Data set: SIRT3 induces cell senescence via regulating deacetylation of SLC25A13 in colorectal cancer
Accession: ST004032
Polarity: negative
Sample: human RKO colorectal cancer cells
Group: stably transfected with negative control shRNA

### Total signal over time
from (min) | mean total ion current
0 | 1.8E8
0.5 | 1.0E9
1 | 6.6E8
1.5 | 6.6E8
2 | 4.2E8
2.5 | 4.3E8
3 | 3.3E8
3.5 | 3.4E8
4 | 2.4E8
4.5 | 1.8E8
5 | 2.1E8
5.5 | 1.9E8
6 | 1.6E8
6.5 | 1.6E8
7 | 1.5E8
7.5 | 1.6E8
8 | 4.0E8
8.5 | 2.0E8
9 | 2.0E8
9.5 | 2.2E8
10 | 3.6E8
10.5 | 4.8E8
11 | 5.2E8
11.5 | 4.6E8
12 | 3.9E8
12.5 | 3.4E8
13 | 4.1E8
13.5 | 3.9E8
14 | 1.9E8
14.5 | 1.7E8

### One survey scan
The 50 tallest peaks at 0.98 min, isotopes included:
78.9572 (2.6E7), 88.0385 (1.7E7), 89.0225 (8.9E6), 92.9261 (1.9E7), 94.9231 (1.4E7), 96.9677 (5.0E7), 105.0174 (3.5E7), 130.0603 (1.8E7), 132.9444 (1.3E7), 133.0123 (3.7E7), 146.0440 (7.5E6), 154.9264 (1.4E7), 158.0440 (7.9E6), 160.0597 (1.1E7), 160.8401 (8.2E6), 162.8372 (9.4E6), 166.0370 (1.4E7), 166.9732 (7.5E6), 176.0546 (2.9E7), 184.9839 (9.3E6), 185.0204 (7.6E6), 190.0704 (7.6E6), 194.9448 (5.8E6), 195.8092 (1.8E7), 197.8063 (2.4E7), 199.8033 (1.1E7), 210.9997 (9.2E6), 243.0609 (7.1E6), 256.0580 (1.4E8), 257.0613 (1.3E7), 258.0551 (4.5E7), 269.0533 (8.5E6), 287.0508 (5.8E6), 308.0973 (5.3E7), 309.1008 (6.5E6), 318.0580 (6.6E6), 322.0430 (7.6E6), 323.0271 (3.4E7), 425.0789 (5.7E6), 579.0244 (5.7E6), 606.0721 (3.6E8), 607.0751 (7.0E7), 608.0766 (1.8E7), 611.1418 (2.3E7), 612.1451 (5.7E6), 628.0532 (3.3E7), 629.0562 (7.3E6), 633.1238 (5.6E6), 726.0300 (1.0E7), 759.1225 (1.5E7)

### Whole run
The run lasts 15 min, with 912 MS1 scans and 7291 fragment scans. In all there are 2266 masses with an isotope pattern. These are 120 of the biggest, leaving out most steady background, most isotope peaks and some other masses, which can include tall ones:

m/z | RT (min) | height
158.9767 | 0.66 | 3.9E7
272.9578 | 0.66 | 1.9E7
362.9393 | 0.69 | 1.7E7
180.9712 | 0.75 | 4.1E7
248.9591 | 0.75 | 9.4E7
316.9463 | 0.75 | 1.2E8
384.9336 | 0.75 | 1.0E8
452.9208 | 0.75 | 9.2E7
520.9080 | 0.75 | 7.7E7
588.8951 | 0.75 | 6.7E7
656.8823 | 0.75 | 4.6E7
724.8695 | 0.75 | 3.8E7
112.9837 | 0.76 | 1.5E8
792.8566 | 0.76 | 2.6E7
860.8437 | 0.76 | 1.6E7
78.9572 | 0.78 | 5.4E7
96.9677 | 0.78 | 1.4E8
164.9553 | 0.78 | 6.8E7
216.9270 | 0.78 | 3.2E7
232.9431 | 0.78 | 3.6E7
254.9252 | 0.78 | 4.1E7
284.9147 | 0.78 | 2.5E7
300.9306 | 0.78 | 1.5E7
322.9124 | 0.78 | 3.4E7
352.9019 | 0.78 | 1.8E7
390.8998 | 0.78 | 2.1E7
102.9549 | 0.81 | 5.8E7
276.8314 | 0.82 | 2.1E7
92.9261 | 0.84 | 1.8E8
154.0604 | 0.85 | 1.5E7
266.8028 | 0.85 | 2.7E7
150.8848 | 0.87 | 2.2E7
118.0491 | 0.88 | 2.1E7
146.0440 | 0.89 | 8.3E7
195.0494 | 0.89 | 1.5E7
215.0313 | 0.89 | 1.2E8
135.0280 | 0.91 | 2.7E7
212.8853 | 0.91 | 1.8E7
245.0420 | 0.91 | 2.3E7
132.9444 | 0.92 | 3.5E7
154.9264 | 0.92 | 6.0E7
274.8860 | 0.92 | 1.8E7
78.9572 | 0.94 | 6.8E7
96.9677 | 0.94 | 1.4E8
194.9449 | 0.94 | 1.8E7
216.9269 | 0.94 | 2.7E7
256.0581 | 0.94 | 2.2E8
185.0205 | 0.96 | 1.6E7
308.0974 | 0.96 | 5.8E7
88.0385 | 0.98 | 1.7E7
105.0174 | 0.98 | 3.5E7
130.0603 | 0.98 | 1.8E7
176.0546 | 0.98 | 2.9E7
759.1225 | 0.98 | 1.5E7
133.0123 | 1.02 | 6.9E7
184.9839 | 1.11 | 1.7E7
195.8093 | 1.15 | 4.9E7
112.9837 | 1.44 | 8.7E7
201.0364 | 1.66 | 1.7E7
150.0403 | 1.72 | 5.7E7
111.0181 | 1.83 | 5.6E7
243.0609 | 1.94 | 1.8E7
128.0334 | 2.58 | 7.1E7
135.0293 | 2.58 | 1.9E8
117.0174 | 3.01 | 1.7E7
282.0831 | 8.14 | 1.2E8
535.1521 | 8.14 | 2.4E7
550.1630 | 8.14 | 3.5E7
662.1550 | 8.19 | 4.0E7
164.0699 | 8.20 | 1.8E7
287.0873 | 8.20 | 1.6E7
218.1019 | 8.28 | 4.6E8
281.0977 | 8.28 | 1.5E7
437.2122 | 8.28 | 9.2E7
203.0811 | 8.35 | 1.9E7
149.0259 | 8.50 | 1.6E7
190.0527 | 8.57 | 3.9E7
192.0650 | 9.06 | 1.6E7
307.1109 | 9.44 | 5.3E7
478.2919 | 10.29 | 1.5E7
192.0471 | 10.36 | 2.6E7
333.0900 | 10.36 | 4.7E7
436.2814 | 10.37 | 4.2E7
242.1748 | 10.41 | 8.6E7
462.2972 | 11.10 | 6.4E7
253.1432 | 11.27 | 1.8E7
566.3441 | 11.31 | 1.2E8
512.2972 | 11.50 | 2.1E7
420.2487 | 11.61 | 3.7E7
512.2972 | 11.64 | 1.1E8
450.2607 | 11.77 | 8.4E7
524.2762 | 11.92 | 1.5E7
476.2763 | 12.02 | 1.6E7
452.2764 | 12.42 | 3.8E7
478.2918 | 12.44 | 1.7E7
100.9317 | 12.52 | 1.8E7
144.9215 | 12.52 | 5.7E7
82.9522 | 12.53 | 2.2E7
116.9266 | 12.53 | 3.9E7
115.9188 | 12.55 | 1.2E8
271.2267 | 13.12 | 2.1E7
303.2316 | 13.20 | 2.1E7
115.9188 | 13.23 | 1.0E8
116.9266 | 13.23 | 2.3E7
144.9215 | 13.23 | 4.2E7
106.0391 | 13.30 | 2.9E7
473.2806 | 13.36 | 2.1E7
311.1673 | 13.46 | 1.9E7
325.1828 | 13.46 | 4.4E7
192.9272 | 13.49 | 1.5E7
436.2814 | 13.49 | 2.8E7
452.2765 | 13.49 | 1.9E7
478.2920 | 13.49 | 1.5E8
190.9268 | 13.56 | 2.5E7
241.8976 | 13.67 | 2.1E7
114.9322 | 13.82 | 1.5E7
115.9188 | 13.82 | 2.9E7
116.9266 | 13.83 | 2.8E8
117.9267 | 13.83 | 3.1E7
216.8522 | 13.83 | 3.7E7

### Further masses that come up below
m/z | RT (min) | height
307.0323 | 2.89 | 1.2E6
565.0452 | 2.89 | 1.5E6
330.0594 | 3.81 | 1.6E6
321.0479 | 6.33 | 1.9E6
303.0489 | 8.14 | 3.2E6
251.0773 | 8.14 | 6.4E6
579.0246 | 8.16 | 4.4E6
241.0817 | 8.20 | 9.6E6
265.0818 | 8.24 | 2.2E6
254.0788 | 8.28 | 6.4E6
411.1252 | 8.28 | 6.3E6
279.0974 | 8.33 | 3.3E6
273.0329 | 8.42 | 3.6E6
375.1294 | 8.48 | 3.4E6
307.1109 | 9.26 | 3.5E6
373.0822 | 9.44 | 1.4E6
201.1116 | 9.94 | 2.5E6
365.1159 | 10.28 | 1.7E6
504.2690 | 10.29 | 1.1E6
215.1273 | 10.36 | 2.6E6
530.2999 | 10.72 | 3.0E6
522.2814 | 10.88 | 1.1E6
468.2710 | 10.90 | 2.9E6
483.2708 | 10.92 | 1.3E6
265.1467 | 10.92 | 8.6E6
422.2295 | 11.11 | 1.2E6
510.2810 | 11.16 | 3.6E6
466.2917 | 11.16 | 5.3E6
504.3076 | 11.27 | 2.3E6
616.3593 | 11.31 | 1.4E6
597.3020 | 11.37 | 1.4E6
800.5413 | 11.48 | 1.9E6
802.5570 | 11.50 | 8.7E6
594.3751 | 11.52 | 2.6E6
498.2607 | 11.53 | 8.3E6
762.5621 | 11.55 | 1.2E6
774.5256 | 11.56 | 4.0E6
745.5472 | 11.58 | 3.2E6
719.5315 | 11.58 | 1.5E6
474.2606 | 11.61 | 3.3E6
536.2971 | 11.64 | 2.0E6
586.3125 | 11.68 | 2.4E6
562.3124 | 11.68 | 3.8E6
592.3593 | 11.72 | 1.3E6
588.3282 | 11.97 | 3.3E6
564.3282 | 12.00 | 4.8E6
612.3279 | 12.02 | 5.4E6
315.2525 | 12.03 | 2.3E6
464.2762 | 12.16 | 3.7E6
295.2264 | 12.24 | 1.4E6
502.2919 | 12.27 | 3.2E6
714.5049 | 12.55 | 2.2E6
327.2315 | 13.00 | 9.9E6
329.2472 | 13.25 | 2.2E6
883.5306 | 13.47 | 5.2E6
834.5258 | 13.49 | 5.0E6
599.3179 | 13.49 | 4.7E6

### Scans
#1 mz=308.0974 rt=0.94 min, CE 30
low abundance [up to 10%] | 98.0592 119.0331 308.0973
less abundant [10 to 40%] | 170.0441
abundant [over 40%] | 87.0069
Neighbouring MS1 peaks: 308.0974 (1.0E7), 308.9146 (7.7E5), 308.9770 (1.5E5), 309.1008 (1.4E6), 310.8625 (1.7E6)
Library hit: N-acetylneuraminate; C11H19NO9; [M-H]-; CC(=O)NC1C(O)CC(O)(C(=O)O)OC1C(O)C(O)CO. The isomer Aceneuramic acid (CC(=O)NC(C(O)CC(=O)C(=O)O)C(O)C(O)C(O)CO) fits about as well. Compound class: Organic oxygen compounds > Organooxygen compounds.
Fragment ions:
119.0331 C4H7O4-
170.0441 C7H8NO4-
308.0973 precursor

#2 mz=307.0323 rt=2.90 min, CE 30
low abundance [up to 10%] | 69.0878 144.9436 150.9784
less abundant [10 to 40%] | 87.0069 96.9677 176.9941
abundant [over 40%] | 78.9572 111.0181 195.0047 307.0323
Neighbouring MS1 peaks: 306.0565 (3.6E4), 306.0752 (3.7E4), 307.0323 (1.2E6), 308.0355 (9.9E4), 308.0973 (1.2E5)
Level 2: Deoxyuridine-monophosphate | C9H13N2O8P | [M-H]- | O=c1nc(O)ccn1C1CC(O)C(COP(=O)(O)O)O1. Belongs to Pyrimidine nucleotides.
Fragment ions:
150.9784 C3H4O5P-
176.9941 C5H6O5P-
195.0047 C5H8O6P-
307.0323 precursor

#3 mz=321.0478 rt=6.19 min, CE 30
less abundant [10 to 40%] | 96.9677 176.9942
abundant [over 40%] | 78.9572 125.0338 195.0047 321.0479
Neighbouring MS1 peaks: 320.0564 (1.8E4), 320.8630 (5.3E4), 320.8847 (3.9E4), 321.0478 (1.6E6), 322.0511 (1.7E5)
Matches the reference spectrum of Thymidine 5'-monophosphate. Formula C10H15N2O8P, ion [M-H]-, structure Cc1cn(C2CC(O)C(COP(=O)(O)O)O2)c(=O)[nH]c1=O. Belongs to Pyrimidine nucleotides.
Fragment ions:
125.0338 C5H5N2O2-
176.9942 C5H6O5P-
195.0047 C5H8O6P-
321.0479 precursor

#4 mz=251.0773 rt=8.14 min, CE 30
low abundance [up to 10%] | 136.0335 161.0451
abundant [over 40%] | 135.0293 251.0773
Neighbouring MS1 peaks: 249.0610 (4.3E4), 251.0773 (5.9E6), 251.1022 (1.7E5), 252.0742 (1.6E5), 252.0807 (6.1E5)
Tentatively Deoxyinosine, O=c1[nH]cnc2c1ncn2C1CC(O)C(CO)O1 (C10H12N4O4, [M-H]-). This scan alone may not settle the call. Confidence 0.69.
Chance of each structure for C10H12N4O4 [M-H]-:
Deoxyinosine, O=c1[nH]cnc2c1ncn2C1CC(O)C(CO)O1 (69%)
not listed (31%)
Fragment ions:
135.0293 C5H3N4O-
161.0451 C7H5N4O-
251.0773 precursor

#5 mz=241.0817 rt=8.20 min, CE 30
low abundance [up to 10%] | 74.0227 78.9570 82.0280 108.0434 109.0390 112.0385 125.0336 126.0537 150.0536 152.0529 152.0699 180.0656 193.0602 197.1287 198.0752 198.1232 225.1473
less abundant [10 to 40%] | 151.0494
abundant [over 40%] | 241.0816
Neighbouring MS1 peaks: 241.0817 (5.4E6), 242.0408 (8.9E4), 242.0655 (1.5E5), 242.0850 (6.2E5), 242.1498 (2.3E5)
[M-H]- of C10H14N2O5, probably Thymidine, Cc1cn(C2CC(O)C(CO)O2)c(=O)[nH]c1=O. Confidence 0.79. Likely class: Pyrimidine nucleosides. This ion alone may not settle the call.
Fragment ions:
109.0390 C5H5N2O-
151.0494 C7H7N2O2-
198.0752 C9H12NO4-
241.0816 precursor

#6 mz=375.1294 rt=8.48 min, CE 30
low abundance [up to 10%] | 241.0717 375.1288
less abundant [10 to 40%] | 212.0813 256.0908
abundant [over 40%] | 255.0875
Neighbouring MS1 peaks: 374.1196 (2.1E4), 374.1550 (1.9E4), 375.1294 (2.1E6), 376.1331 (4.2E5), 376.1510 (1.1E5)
[M-H]- of C17H20N4O6, probably Riboflavin, Cc1cc2nc3c(=O)[nH]c(=O)nc-3n(CC(O)C(O)C(O)CO)c2cc1C. Confidence 0.79. Likely class: Pteridines and derivatives.
Chance of each structure for C17H20N4O6 [M-H]-:
Riboflavin, Cc1cc2nc3c(=O)[nH]c(=O)nc-3n(CC(O)C(O)C(O)CO)c2cc1C (79%)
Cc1cc(CC(O)C(O)C(O)CO)c2nc3[nH]c(=O)[nH]c(=O)c3nc2c1C (7%)
Cc1cc2nc(-c3nnco3)c(=O)n(CC(O)C(O)C(O)CO)c2cc1C (4%)
not listed (10%)
Fragment ions:
212.0813 C12H10N3O-
241.0717 C12H9N4O2-
255.0875 C13H11N4O2-
375.1288 precursor

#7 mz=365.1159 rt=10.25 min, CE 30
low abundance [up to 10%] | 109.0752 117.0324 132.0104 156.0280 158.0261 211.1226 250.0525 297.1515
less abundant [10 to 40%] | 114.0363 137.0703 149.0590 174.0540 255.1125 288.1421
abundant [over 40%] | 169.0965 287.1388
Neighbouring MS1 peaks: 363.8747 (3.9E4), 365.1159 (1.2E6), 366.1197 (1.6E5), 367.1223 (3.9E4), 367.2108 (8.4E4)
Tentatively COC(=O)C(NC(=O)Cc1ccccc1)C1NC(C(=O)O)C(C)(C)S1 (C17H22N2O5S, [M-H]-). Confidence 0.52. Likely class: Carboxylic acids and derivatives.
Chance of each structure for C17H22N2O5S [M-H]-:
COC(=O)C(NC(=O)Cc1ccccc1)C1NC(C(=O)O)C(C)(C)S1 (52%)
COC(=O)C(=CNC(C(=O)O)C(C)(C)S)NC(=O)Cc1ccccc1 (6%)
not listed (42%)
Fragment ions:
137.0703 C7H9N2O-
149.0590 C9H9O2-
158.0261 C6H8NO2S-
169.0965 C8H13N2O2-
174.0540 C10H8NO2-
211.1226 C14H15N2-
250.0525 C12H12NO3S-
255.1125 C15H15N2O2-
287.1388 C16H19N2O3-

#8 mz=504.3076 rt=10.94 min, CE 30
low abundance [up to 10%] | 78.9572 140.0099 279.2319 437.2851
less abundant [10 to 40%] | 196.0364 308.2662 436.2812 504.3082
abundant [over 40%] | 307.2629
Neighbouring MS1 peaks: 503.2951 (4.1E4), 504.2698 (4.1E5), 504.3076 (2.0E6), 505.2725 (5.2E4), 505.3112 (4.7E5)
Lipid: LPE 20:2 (C25H48NO7P, [M-H]-).
Fragment ions:
140.0099 C2H7NO4P-
196.0364 C5H11NO5P-
307.2629 C20H35O2-
436.2812 C21H43NO6P-
504.3082 precursor

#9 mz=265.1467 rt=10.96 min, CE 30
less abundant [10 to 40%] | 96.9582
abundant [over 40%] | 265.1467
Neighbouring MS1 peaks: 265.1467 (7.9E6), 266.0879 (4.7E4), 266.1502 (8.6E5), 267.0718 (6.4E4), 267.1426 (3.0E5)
[M-H]- of C12H26O4S; probably Dodecyl sulfate, CCCCCCCCCCCCOS(=O)(=O)O or a near isomer.

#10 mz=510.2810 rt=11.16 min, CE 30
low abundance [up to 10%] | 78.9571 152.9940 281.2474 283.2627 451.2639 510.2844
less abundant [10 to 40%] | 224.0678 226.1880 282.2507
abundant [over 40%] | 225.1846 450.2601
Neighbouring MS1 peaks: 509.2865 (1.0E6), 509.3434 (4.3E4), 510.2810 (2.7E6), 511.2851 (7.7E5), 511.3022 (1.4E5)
Fragments are those of a lysophosphatidylcholine. Mass fits LPC 14:1, C22H44NO7P, as [M+HCOO]-.
Fragment ions:
152.9940 C3H6O5P-
224.0678 C7H15NO5P-
225.1846 C14H25O2-
450.2601 C21H41NO7P-
510.2844 precursor

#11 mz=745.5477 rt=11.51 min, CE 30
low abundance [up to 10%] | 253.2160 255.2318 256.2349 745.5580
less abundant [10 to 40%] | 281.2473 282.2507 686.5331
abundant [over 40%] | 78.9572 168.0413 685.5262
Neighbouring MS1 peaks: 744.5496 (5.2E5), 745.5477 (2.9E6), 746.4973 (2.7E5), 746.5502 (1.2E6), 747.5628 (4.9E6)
Fragments are those of a sphingomyelin. Mass fits SM 34:2;O2, C39H77N2O6P, as [M+HCOO]-.
Fragment ions:
168.0413 C4H11NO4P-
255.2318 C16H31O2-
281.2473 C18H33O2-

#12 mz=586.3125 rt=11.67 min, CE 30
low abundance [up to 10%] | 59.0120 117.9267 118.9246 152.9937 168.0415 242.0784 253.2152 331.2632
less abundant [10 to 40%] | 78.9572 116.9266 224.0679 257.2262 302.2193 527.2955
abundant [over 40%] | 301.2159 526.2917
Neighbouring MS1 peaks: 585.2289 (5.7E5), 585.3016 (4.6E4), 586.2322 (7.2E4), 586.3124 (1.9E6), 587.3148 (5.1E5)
Fragments are those of a lysophosphatidylcholine. Mass fits LPC 20:5, C28H48NO7P, as [M+HCOO]-.
Fragment ions:
152.9937 C3H6O5P-
168.0415 C4H11NO4P-
224.0679 C7H15NO5P-
242.0784 C7H17NO6P-
253.2152 C16H29O2-
257.2262 C19H29-
301.2159 C20H29O2-

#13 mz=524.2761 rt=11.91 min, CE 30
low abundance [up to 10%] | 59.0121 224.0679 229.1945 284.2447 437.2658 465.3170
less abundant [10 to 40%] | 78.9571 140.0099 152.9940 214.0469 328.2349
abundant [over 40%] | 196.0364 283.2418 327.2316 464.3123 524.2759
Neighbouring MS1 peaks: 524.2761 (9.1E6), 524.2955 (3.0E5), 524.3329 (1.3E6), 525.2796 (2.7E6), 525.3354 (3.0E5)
[M-H]- of LPE 22:6, C27H44NO7P (rule-based lipid annotation).
Fragment ions:
140.0099 C2H7NO4P-
152.9940 C3H6O5P-
196.0364 C5H11NO5P-
214.0469 C5H13NO6P-
224.0679 C7H15NO5P-
229.1945 C17H25-
283.2418 C21H31-
327.2316 C22H31O2-
524.2759 precursor

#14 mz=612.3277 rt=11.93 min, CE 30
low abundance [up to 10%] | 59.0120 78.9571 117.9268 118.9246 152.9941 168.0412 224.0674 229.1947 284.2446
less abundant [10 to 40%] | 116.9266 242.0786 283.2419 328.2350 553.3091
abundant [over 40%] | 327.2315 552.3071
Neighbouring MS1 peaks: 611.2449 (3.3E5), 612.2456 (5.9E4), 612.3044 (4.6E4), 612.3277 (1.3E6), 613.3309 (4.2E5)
Fragments are those of a lysophosphatidylcholine. Mass fits LPC 22:6, C30H50NO7P, as [M+HCOO]-.
Fragment ions:
152.9941 C3H6O5P-
229.1947 C17H25-
242.0786 C7H17NO6P-
283.2419 C21H31-
327.2315 C22H31O2-
552.3071 C29H47NO7P-

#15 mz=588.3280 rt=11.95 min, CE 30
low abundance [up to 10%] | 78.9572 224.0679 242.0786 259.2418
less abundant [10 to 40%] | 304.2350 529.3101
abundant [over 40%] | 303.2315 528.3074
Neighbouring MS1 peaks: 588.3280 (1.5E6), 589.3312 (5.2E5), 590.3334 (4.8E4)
Lipid: LPC 20:4 (C28H50NO7P, [M+HCOO]-).
Fragment ions:
224.0679 C7H15NO5P-
242.0786 C7H17NO6P-
259.2418 C19H31-
303.2315 C20H31O2-

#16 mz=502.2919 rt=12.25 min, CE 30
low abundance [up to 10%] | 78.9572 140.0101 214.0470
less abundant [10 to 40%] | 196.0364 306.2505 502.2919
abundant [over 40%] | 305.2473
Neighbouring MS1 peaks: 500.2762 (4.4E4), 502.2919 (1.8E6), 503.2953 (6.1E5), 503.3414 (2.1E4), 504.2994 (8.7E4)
lysophosphatidylethanolamine; LPE 20:3; C25H46NO7P; [M-H]-.
Fragment ions:
196.0364 C5H11NO5P-
305.2473 C20H33O2-
502.2919 precursor

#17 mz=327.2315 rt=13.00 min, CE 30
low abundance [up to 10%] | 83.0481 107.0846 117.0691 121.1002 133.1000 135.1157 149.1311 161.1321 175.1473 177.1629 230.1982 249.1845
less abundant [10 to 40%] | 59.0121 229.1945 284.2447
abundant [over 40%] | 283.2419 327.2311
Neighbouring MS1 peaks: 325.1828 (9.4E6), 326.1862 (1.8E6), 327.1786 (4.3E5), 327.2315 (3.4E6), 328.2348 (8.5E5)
Lipid FA 22:6 (C22H32O2, [M-H]-); chains and positions are not fixed. Confidence 0.91.
Fragment ions:
177.1629 C13H21-
229.1945 C17H25-
249.1845 C16H25O2-
283.2419 C21H31-
327.2311 precursor

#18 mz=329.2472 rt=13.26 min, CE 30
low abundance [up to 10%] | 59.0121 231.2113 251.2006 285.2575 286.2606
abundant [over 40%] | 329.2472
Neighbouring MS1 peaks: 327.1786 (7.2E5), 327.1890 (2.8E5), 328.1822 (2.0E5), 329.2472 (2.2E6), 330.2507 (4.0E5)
A weak lead: FA 22:5, C22H34O2, [M-H]-. The call may need more than this one scan. Confidence 0.55.
Fragment ions:
251.2006 C16H27O2-
285.2575 C21H33-
329.2472 precursor

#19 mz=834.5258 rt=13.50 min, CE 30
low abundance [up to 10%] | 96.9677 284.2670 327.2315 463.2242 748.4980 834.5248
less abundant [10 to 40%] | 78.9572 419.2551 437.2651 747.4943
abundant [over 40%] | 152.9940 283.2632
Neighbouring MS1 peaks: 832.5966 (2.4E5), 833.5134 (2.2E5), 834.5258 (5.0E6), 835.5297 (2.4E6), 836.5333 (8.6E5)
PS 18:0_22:6, C46H78NO10P, [M-H]-; phosphatidylserine by its class-specific fragments.
Fragment ions:
152.9940 C3H6O5P-
327.2315 C22H31O2-
419.2551 C28H35O3-
834.5248 precursor

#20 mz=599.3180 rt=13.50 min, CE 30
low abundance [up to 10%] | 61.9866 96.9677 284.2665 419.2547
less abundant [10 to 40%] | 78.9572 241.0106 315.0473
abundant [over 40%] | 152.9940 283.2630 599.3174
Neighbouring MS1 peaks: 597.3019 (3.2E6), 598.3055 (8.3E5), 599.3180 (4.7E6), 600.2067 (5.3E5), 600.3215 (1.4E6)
lysophosphatidylinositol; LPI 18:0; C27H53O12P; [M-H]-.
Fragment ions:
152.9940 C3H6O5P-
241.0106 C6H10O8P-
283.2630 C18H35O2-
315.0473 C9H16O10P-
419.2547 C21H40O6P-
599.3174 precursor

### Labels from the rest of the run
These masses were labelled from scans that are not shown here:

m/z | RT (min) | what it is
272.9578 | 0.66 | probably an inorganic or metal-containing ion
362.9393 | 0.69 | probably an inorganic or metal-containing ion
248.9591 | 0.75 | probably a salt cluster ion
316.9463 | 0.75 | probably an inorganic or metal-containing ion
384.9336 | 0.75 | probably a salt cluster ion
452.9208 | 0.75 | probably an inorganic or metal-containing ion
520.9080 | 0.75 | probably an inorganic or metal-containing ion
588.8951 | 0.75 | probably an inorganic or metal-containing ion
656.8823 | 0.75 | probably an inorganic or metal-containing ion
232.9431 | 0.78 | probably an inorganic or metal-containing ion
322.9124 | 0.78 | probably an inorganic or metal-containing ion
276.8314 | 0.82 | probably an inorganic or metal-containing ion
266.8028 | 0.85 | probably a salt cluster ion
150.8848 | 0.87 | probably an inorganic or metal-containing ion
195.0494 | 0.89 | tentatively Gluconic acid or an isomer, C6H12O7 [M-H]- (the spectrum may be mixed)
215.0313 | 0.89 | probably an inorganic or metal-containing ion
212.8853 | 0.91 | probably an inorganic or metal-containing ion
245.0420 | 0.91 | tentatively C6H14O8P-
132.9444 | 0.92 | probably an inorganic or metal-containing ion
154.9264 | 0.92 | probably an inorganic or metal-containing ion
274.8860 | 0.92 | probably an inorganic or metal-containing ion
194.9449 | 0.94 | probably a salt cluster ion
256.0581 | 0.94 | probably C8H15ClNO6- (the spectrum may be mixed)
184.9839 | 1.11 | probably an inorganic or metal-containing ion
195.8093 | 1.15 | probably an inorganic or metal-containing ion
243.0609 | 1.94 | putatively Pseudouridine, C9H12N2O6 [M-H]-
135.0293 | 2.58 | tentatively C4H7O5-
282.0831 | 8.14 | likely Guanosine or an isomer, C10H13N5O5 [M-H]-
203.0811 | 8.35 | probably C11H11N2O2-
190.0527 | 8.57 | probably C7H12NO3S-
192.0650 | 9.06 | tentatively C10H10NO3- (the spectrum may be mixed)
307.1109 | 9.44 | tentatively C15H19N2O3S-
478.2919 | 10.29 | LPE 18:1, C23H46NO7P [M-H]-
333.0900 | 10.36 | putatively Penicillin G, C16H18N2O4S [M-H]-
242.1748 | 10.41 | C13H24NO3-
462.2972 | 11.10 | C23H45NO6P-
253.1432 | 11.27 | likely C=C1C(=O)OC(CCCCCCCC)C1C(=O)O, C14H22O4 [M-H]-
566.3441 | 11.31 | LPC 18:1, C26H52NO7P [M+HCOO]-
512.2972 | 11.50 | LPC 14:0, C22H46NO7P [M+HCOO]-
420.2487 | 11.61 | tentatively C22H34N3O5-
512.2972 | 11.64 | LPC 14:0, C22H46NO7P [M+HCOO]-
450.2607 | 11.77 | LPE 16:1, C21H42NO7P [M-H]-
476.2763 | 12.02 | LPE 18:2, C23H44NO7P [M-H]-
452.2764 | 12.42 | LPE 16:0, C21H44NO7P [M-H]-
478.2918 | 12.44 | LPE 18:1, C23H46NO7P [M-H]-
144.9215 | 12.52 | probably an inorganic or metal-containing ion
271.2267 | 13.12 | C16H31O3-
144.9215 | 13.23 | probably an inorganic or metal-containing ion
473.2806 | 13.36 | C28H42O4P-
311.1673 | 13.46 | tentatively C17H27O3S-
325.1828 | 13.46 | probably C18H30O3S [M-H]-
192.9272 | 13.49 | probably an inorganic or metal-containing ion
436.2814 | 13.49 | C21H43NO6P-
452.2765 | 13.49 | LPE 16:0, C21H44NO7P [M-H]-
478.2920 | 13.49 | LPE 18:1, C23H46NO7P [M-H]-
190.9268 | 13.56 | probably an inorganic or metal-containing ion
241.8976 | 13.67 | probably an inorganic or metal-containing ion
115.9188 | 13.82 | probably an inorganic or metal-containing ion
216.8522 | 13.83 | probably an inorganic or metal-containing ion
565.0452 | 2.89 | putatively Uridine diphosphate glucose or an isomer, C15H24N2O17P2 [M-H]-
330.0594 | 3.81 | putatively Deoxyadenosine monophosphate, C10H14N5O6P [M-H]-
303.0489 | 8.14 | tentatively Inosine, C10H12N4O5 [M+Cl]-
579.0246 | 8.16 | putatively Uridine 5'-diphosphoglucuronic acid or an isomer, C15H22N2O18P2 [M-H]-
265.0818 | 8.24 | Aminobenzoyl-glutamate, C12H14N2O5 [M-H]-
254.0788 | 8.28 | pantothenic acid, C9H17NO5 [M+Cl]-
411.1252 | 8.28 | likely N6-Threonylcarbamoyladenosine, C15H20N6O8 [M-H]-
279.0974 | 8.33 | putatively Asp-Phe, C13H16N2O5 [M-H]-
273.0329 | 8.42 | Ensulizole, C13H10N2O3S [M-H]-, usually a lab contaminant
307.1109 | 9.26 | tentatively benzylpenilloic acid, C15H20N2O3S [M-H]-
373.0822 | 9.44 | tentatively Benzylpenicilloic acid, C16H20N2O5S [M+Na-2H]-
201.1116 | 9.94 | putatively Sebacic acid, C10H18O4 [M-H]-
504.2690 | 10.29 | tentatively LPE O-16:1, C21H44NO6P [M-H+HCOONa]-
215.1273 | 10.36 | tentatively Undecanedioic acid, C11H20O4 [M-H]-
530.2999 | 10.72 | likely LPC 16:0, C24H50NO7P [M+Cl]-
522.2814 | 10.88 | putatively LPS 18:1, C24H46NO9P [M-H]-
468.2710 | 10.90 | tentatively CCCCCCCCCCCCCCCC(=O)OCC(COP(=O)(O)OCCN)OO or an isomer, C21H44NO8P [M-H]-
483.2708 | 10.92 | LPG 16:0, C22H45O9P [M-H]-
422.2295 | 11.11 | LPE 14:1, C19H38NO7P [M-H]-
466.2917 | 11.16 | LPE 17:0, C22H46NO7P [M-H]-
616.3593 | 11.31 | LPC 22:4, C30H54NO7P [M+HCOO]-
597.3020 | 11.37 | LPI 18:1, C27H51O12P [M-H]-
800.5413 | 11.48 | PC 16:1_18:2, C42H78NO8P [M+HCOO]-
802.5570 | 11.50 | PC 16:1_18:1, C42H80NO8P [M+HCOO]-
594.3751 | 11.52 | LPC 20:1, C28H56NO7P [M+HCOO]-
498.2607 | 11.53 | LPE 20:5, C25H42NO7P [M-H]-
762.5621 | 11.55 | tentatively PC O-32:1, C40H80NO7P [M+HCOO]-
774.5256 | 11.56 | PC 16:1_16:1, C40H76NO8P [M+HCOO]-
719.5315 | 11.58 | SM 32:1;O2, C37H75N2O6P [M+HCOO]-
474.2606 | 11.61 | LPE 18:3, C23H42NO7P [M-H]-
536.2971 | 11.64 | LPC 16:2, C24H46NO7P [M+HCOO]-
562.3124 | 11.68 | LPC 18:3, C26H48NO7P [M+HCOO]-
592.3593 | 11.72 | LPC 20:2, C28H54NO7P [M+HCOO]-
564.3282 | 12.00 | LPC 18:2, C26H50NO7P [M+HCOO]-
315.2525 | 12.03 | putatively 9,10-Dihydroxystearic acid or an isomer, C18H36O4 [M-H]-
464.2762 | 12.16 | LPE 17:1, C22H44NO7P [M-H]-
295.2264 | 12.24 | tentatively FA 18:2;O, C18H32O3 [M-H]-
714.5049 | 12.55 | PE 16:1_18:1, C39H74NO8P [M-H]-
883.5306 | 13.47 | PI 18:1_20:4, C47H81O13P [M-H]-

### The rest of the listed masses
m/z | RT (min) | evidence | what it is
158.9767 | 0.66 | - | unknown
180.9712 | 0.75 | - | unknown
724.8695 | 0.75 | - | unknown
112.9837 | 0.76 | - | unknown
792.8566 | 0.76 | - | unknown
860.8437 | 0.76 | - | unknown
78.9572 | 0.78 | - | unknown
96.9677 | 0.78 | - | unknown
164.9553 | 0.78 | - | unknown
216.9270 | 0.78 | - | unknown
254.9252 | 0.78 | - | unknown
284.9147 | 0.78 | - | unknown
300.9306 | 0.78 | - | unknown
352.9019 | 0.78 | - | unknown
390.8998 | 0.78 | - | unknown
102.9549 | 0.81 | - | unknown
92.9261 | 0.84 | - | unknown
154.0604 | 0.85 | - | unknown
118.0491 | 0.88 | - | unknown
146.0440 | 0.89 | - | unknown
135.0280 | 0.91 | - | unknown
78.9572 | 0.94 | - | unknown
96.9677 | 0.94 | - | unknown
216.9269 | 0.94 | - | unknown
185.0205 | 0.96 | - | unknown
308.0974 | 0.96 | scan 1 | putatively N-acetylneuraminate or an isomer, C11H19NO9 [M-H]-
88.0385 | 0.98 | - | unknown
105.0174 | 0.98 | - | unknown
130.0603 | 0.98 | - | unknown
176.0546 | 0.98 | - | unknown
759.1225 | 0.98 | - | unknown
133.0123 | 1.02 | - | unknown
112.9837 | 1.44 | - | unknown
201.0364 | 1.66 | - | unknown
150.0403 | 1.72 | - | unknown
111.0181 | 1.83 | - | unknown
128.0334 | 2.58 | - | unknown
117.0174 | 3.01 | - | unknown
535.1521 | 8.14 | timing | probably [2M-H]- of the molecule that gives 303.0489 (tentatively Inosine)
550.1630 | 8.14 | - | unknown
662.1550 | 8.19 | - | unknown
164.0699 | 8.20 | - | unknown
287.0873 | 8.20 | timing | probably [M+HCOO]- of the molecule that gives 241.0817 (likely Thymidine)
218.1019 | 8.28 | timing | probably [M-H]- of the molecule that gives 254.0788 (pantothenic acid)
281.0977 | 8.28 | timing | probably [M+NO3]- of the molecule that gives 254.0788 (pantothenic acid)
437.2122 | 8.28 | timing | probably [2M-H]- of the molecule that gives 254.0788 (pantothenic acid)
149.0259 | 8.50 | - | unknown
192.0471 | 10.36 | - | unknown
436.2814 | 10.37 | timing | probably [M-H]- of the molecule that gives 504.2690 (tentatively LPE O-16:1)
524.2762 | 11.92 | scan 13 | LPE 22:6, C27H44NO7P [M-H]-
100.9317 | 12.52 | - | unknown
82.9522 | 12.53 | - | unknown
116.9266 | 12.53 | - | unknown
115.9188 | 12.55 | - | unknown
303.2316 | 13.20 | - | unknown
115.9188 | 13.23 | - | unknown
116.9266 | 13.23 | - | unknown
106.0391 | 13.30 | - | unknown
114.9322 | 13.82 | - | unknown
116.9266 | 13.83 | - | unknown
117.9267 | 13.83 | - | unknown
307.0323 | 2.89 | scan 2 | putatively Deoxyuridine-monophosphate, C9H13N2O8P [M-H]-
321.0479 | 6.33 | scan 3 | putatively Thymidine 5'-monophosphate, C10H15N2O8P [M-H]-
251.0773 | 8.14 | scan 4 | tentatively Deoxyinosine, C10H12N4O4 [M-H]-
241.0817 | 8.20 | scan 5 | likely Thymidine, C10H14N2O5 [M-H]-
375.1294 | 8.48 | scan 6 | likely Riboflavin, C17H20N4O6 [M-H]-
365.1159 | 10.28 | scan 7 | tentatively COC(=O)C(NC(=O)Cc1ccccc1)C1NC(C(=O)O)C(C)(C)S1, C17H22N2O5S [M-H]-
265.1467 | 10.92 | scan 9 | likely Dodecyl sulfate or an isomer, C12H26O4S [M-H]-, usually a lab contaminant
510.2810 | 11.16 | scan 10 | LPC 14:1, C22H44NO7P [M+HCOO]-
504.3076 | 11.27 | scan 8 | LPE 20:2, C25H48NO7P [M-H]-
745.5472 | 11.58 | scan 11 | SM 34:2;O2, C39H77N2O6P [M+HCOO]-
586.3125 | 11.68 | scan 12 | LPC 20:5, C28H48NO7P [M+HCOO]-
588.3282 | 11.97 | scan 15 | LPC 20:4, C28H50NO7P [M+HCOO]-
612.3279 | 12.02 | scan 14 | LPC 22:6, C30H50NO7P [M+HCOO]-
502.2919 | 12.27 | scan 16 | LPE 20:3, C25H46NO7P [M-H]-
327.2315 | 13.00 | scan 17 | FA 22:6, C22H32O2 [M-H]-
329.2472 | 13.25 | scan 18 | tentatively FA 22:5, C22H34O2 [M-H]-
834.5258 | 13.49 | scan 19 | PS 18:0_22:6, C46H78NO10P [M-H]-
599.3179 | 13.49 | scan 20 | LPI 18:0, C27H53O12P [M-H]-

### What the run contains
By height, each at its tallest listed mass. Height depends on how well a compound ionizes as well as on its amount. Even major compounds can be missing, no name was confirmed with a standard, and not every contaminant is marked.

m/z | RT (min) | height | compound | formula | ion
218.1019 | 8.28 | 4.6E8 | pantothenic acid | C9H17NO5 | probably [M-H]-
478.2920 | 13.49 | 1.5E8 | LPE 18:1 | C23H46NO7P | [M-H]-
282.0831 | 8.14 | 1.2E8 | likely Guanosine or an isomer | C10H13N5O5 | [M-H]-
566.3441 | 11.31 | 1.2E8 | LPC 18:1 | C26H52NO7P | [M+HCOO]-
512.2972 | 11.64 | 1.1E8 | LPC 14:0 | C22H46NO7P | [M+HCOO]-
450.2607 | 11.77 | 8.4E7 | LPE 16:1 | C21H42NO7P | [M-H]-
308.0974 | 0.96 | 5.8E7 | putatively N-acetylneuraminate or an isomer | C11H19NO9 | [M-H]-
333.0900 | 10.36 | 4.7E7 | putatively Penicillin G | C16H18N2O4S | [M-H]-
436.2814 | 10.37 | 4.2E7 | tentatively LPE O-16:1 | C21H44NO6P | probably [M-H]-
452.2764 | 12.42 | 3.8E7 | LPE 16:0 | C21H44NO7P | [M-H]-
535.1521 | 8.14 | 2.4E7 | tentatively Inosine | C10H12N4O5 | probably [2M-H]-
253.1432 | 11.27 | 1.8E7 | likely C=C1C(=O)OC(CCCCCCCC)C1C(=O)O | C14H22O4 | [M-H]-
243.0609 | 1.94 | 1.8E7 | putatively Pseudouridine | C9H12N2O6 | [M-H]-
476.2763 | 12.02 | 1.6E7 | LPE 18:2 | C23H44NO7P | [M-H]-
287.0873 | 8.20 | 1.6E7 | likely Thymidine | C10H14N2O5 | probably [M+HCOO]-
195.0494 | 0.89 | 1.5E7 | tentatively Gluconic acid or an isomer (the spectrum may be mixed) | C6H12O7 | [M-H]-
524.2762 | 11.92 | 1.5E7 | LPE 22:6 | C27H44NO7P | [M-H]-
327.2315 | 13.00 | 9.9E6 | FA 22:6 | C22H32O2 | [M-H]-
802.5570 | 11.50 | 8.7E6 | PC 16:1_18:1 | C42H80NO8P | [M+HCOO]-
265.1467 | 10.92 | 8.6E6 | likely Dodecyl sulfate or an isomer, usually a lab contaminant | C12H26O4S | [M-H]-
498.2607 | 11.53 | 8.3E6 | LPE 20:5 | C25H42NO7P | [M-H]-
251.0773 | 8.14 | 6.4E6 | tentatively Deoxyinosine | C10H12N4O4 | [M-H]-
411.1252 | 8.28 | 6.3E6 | likely N6-Threonylcarbamoyladenosine | C15H20N6O8 | [M-H]-
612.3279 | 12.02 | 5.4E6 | LPC 22:6 | C30H50NO7P | [M+HCOO]-
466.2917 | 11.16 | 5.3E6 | LPE 17:0 | C22H46NO7P | [M-H]-
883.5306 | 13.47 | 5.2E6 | PI 18:1_20:4 | C47H81O13P | [M-H]-
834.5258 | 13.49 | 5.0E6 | PS 18:0_22:6 | C46H78NO10P | [M-H]-
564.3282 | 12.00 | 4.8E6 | LPC 18:2 | C26H50NO7P | [M+HCOO]-
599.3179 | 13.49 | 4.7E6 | LPI 18:0 | C27H53O12P | [M-H]-
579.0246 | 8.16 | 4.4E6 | putatively Uridine 5'-diphosphoglucuronic acid or an isomer | C15H22N2O18P2 | [M-H]-
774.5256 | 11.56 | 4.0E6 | PC 16:1_16:1 | C40H76NO8P | [M+HCOO]-
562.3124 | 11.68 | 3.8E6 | LPC 18:3 | C26H48NO7P | [M+HCOO]-
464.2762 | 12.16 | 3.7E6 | LPE 17:1 | C22H44NO7P | [M-H]-
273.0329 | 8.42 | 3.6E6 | Ensulizole, usually a lab contaminant | C13H10N2O3S | [M-H]-
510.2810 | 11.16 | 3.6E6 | LPC 14:1 | C22H44NO7P | [M+HCOO]-
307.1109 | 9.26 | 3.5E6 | tentatively benzylpenilloic acid | C15H20N2O3S | [M-H]-
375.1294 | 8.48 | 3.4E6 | likely Riboflavin | C17H20N4O6 | [M-H]-
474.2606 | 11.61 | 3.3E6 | LPE 18:3 | C23H42NO7P | [M-H]-
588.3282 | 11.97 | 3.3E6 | LPC 20:4 | C28H50NO7P | [M+HCOO]-
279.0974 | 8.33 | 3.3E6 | putatively Asp-Phe | C13H16N2O5 | [M-H]-
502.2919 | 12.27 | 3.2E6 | LPE 20:3 | C25H46NO7P | [M-H]-
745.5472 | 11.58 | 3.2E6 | SM 34:2;O2 | C39H77N2O6P | [M+HCOO]-
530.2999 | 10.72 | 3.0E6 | likely LPC 16:0 | C24H50NO7P | [M+Cl]-
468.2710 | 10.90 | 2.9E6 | tentatively CCCCCCCCCCCCCCCC(=O)OCC(COP(=O)(O)OCCN)OO or an isomer | C21H44NO8P | [M-H]-
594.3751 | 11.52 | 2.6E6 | LPC 20:1 | C28H56NO7P | [M+HCOO]-
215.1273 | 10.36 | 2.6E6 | tentatively Undecanedioic acid | C11H20O4 | [M-H]-
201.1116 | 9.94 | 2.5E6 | putatively Sebacic acid | C10H18O4 | [M-H]-
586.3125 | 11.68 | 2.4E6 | LPC 20:5 | C28H48NO7P | [M+HCOO]-
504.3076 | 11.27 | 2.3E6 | LPE 20:2 | C25H48NO7P | [M-H]-
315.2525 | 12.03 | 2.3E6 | putatively 9,10-Dihydroxystearic acid or an isomer | C18H36O4 | [M-H]-
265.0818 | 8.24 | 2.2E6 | Aminobenzoyl-glutamate | C12H14N2O5 | [M-H]-
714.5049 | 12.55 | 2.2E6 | PE 16:1_18:1 | C39H74NO8P | [M-H]-
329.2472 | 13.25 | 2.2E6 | tentatively FA 22:5 | C22H34O2 | [M-H]-
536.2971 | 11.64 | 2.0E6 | LPC 16:2 | C24H46NO7P | [M+HCOO]-
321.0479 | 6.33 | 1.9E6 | putatively Thymidine 5'-monophosphate | C10H15N2O8P | [M-H]-
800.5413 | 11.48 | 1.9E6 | PC 16:1_18:2 | C42H78NO8P | [M+HCOO]-
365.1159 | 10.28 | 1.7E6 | tentatively COC(=O)C(NC(=O)Cc1ccccc1)C1NC(C(=O)O)C(C)(C)S1 | C17H22N2O5S | [M-H]-
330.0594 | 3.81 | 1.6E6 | putatively Deoxyadenosine monophosphate | C10H14N5O6P | [M-H]-
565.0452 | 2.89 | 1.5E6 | putatively Uridine diphosphate glucose or an isomer | C15H24N2O17P2 | [M-H]-
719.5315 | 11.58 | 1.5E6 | SM 32:1;O2 | C37H75N2O6P | [M+HCOO]-
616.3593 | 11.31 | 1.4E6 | LPC 22:4 | C30H54NO7P | [M+HCOO]-
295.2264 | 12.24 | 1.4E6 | tentatively FA 18:2;O | C18H32O3 | [M-H]-
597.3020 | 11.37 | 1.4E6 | LPI 18:1 | C27H51O12P | [M-H]-
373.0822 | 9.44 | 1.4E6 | tentatively Benzylpenicilloic acid | C16H20N2O5S | [M+Na-2H]-
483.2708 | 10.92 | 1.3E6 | LPG 16:0 | C22H45O9P | [M-H]-
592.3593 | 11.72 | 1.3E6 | LPC 20:2 | C28H54NO7P | [M+HCOO]-
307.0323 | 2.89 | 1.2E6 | putatively Deoxyuridine-monophosphate | C9H13N2O8P | [M-H]-
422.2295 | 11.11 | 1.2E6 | LPE 14:1 | C19H38NO7P | [M-H]-
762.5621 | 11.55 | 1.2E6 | tentatively PC O-32:1 | C40H80NO7P | [M+HCOO]-
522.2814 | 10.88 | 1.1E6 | putatively LPS 18:1 | C24H46NO9P | [M-H]-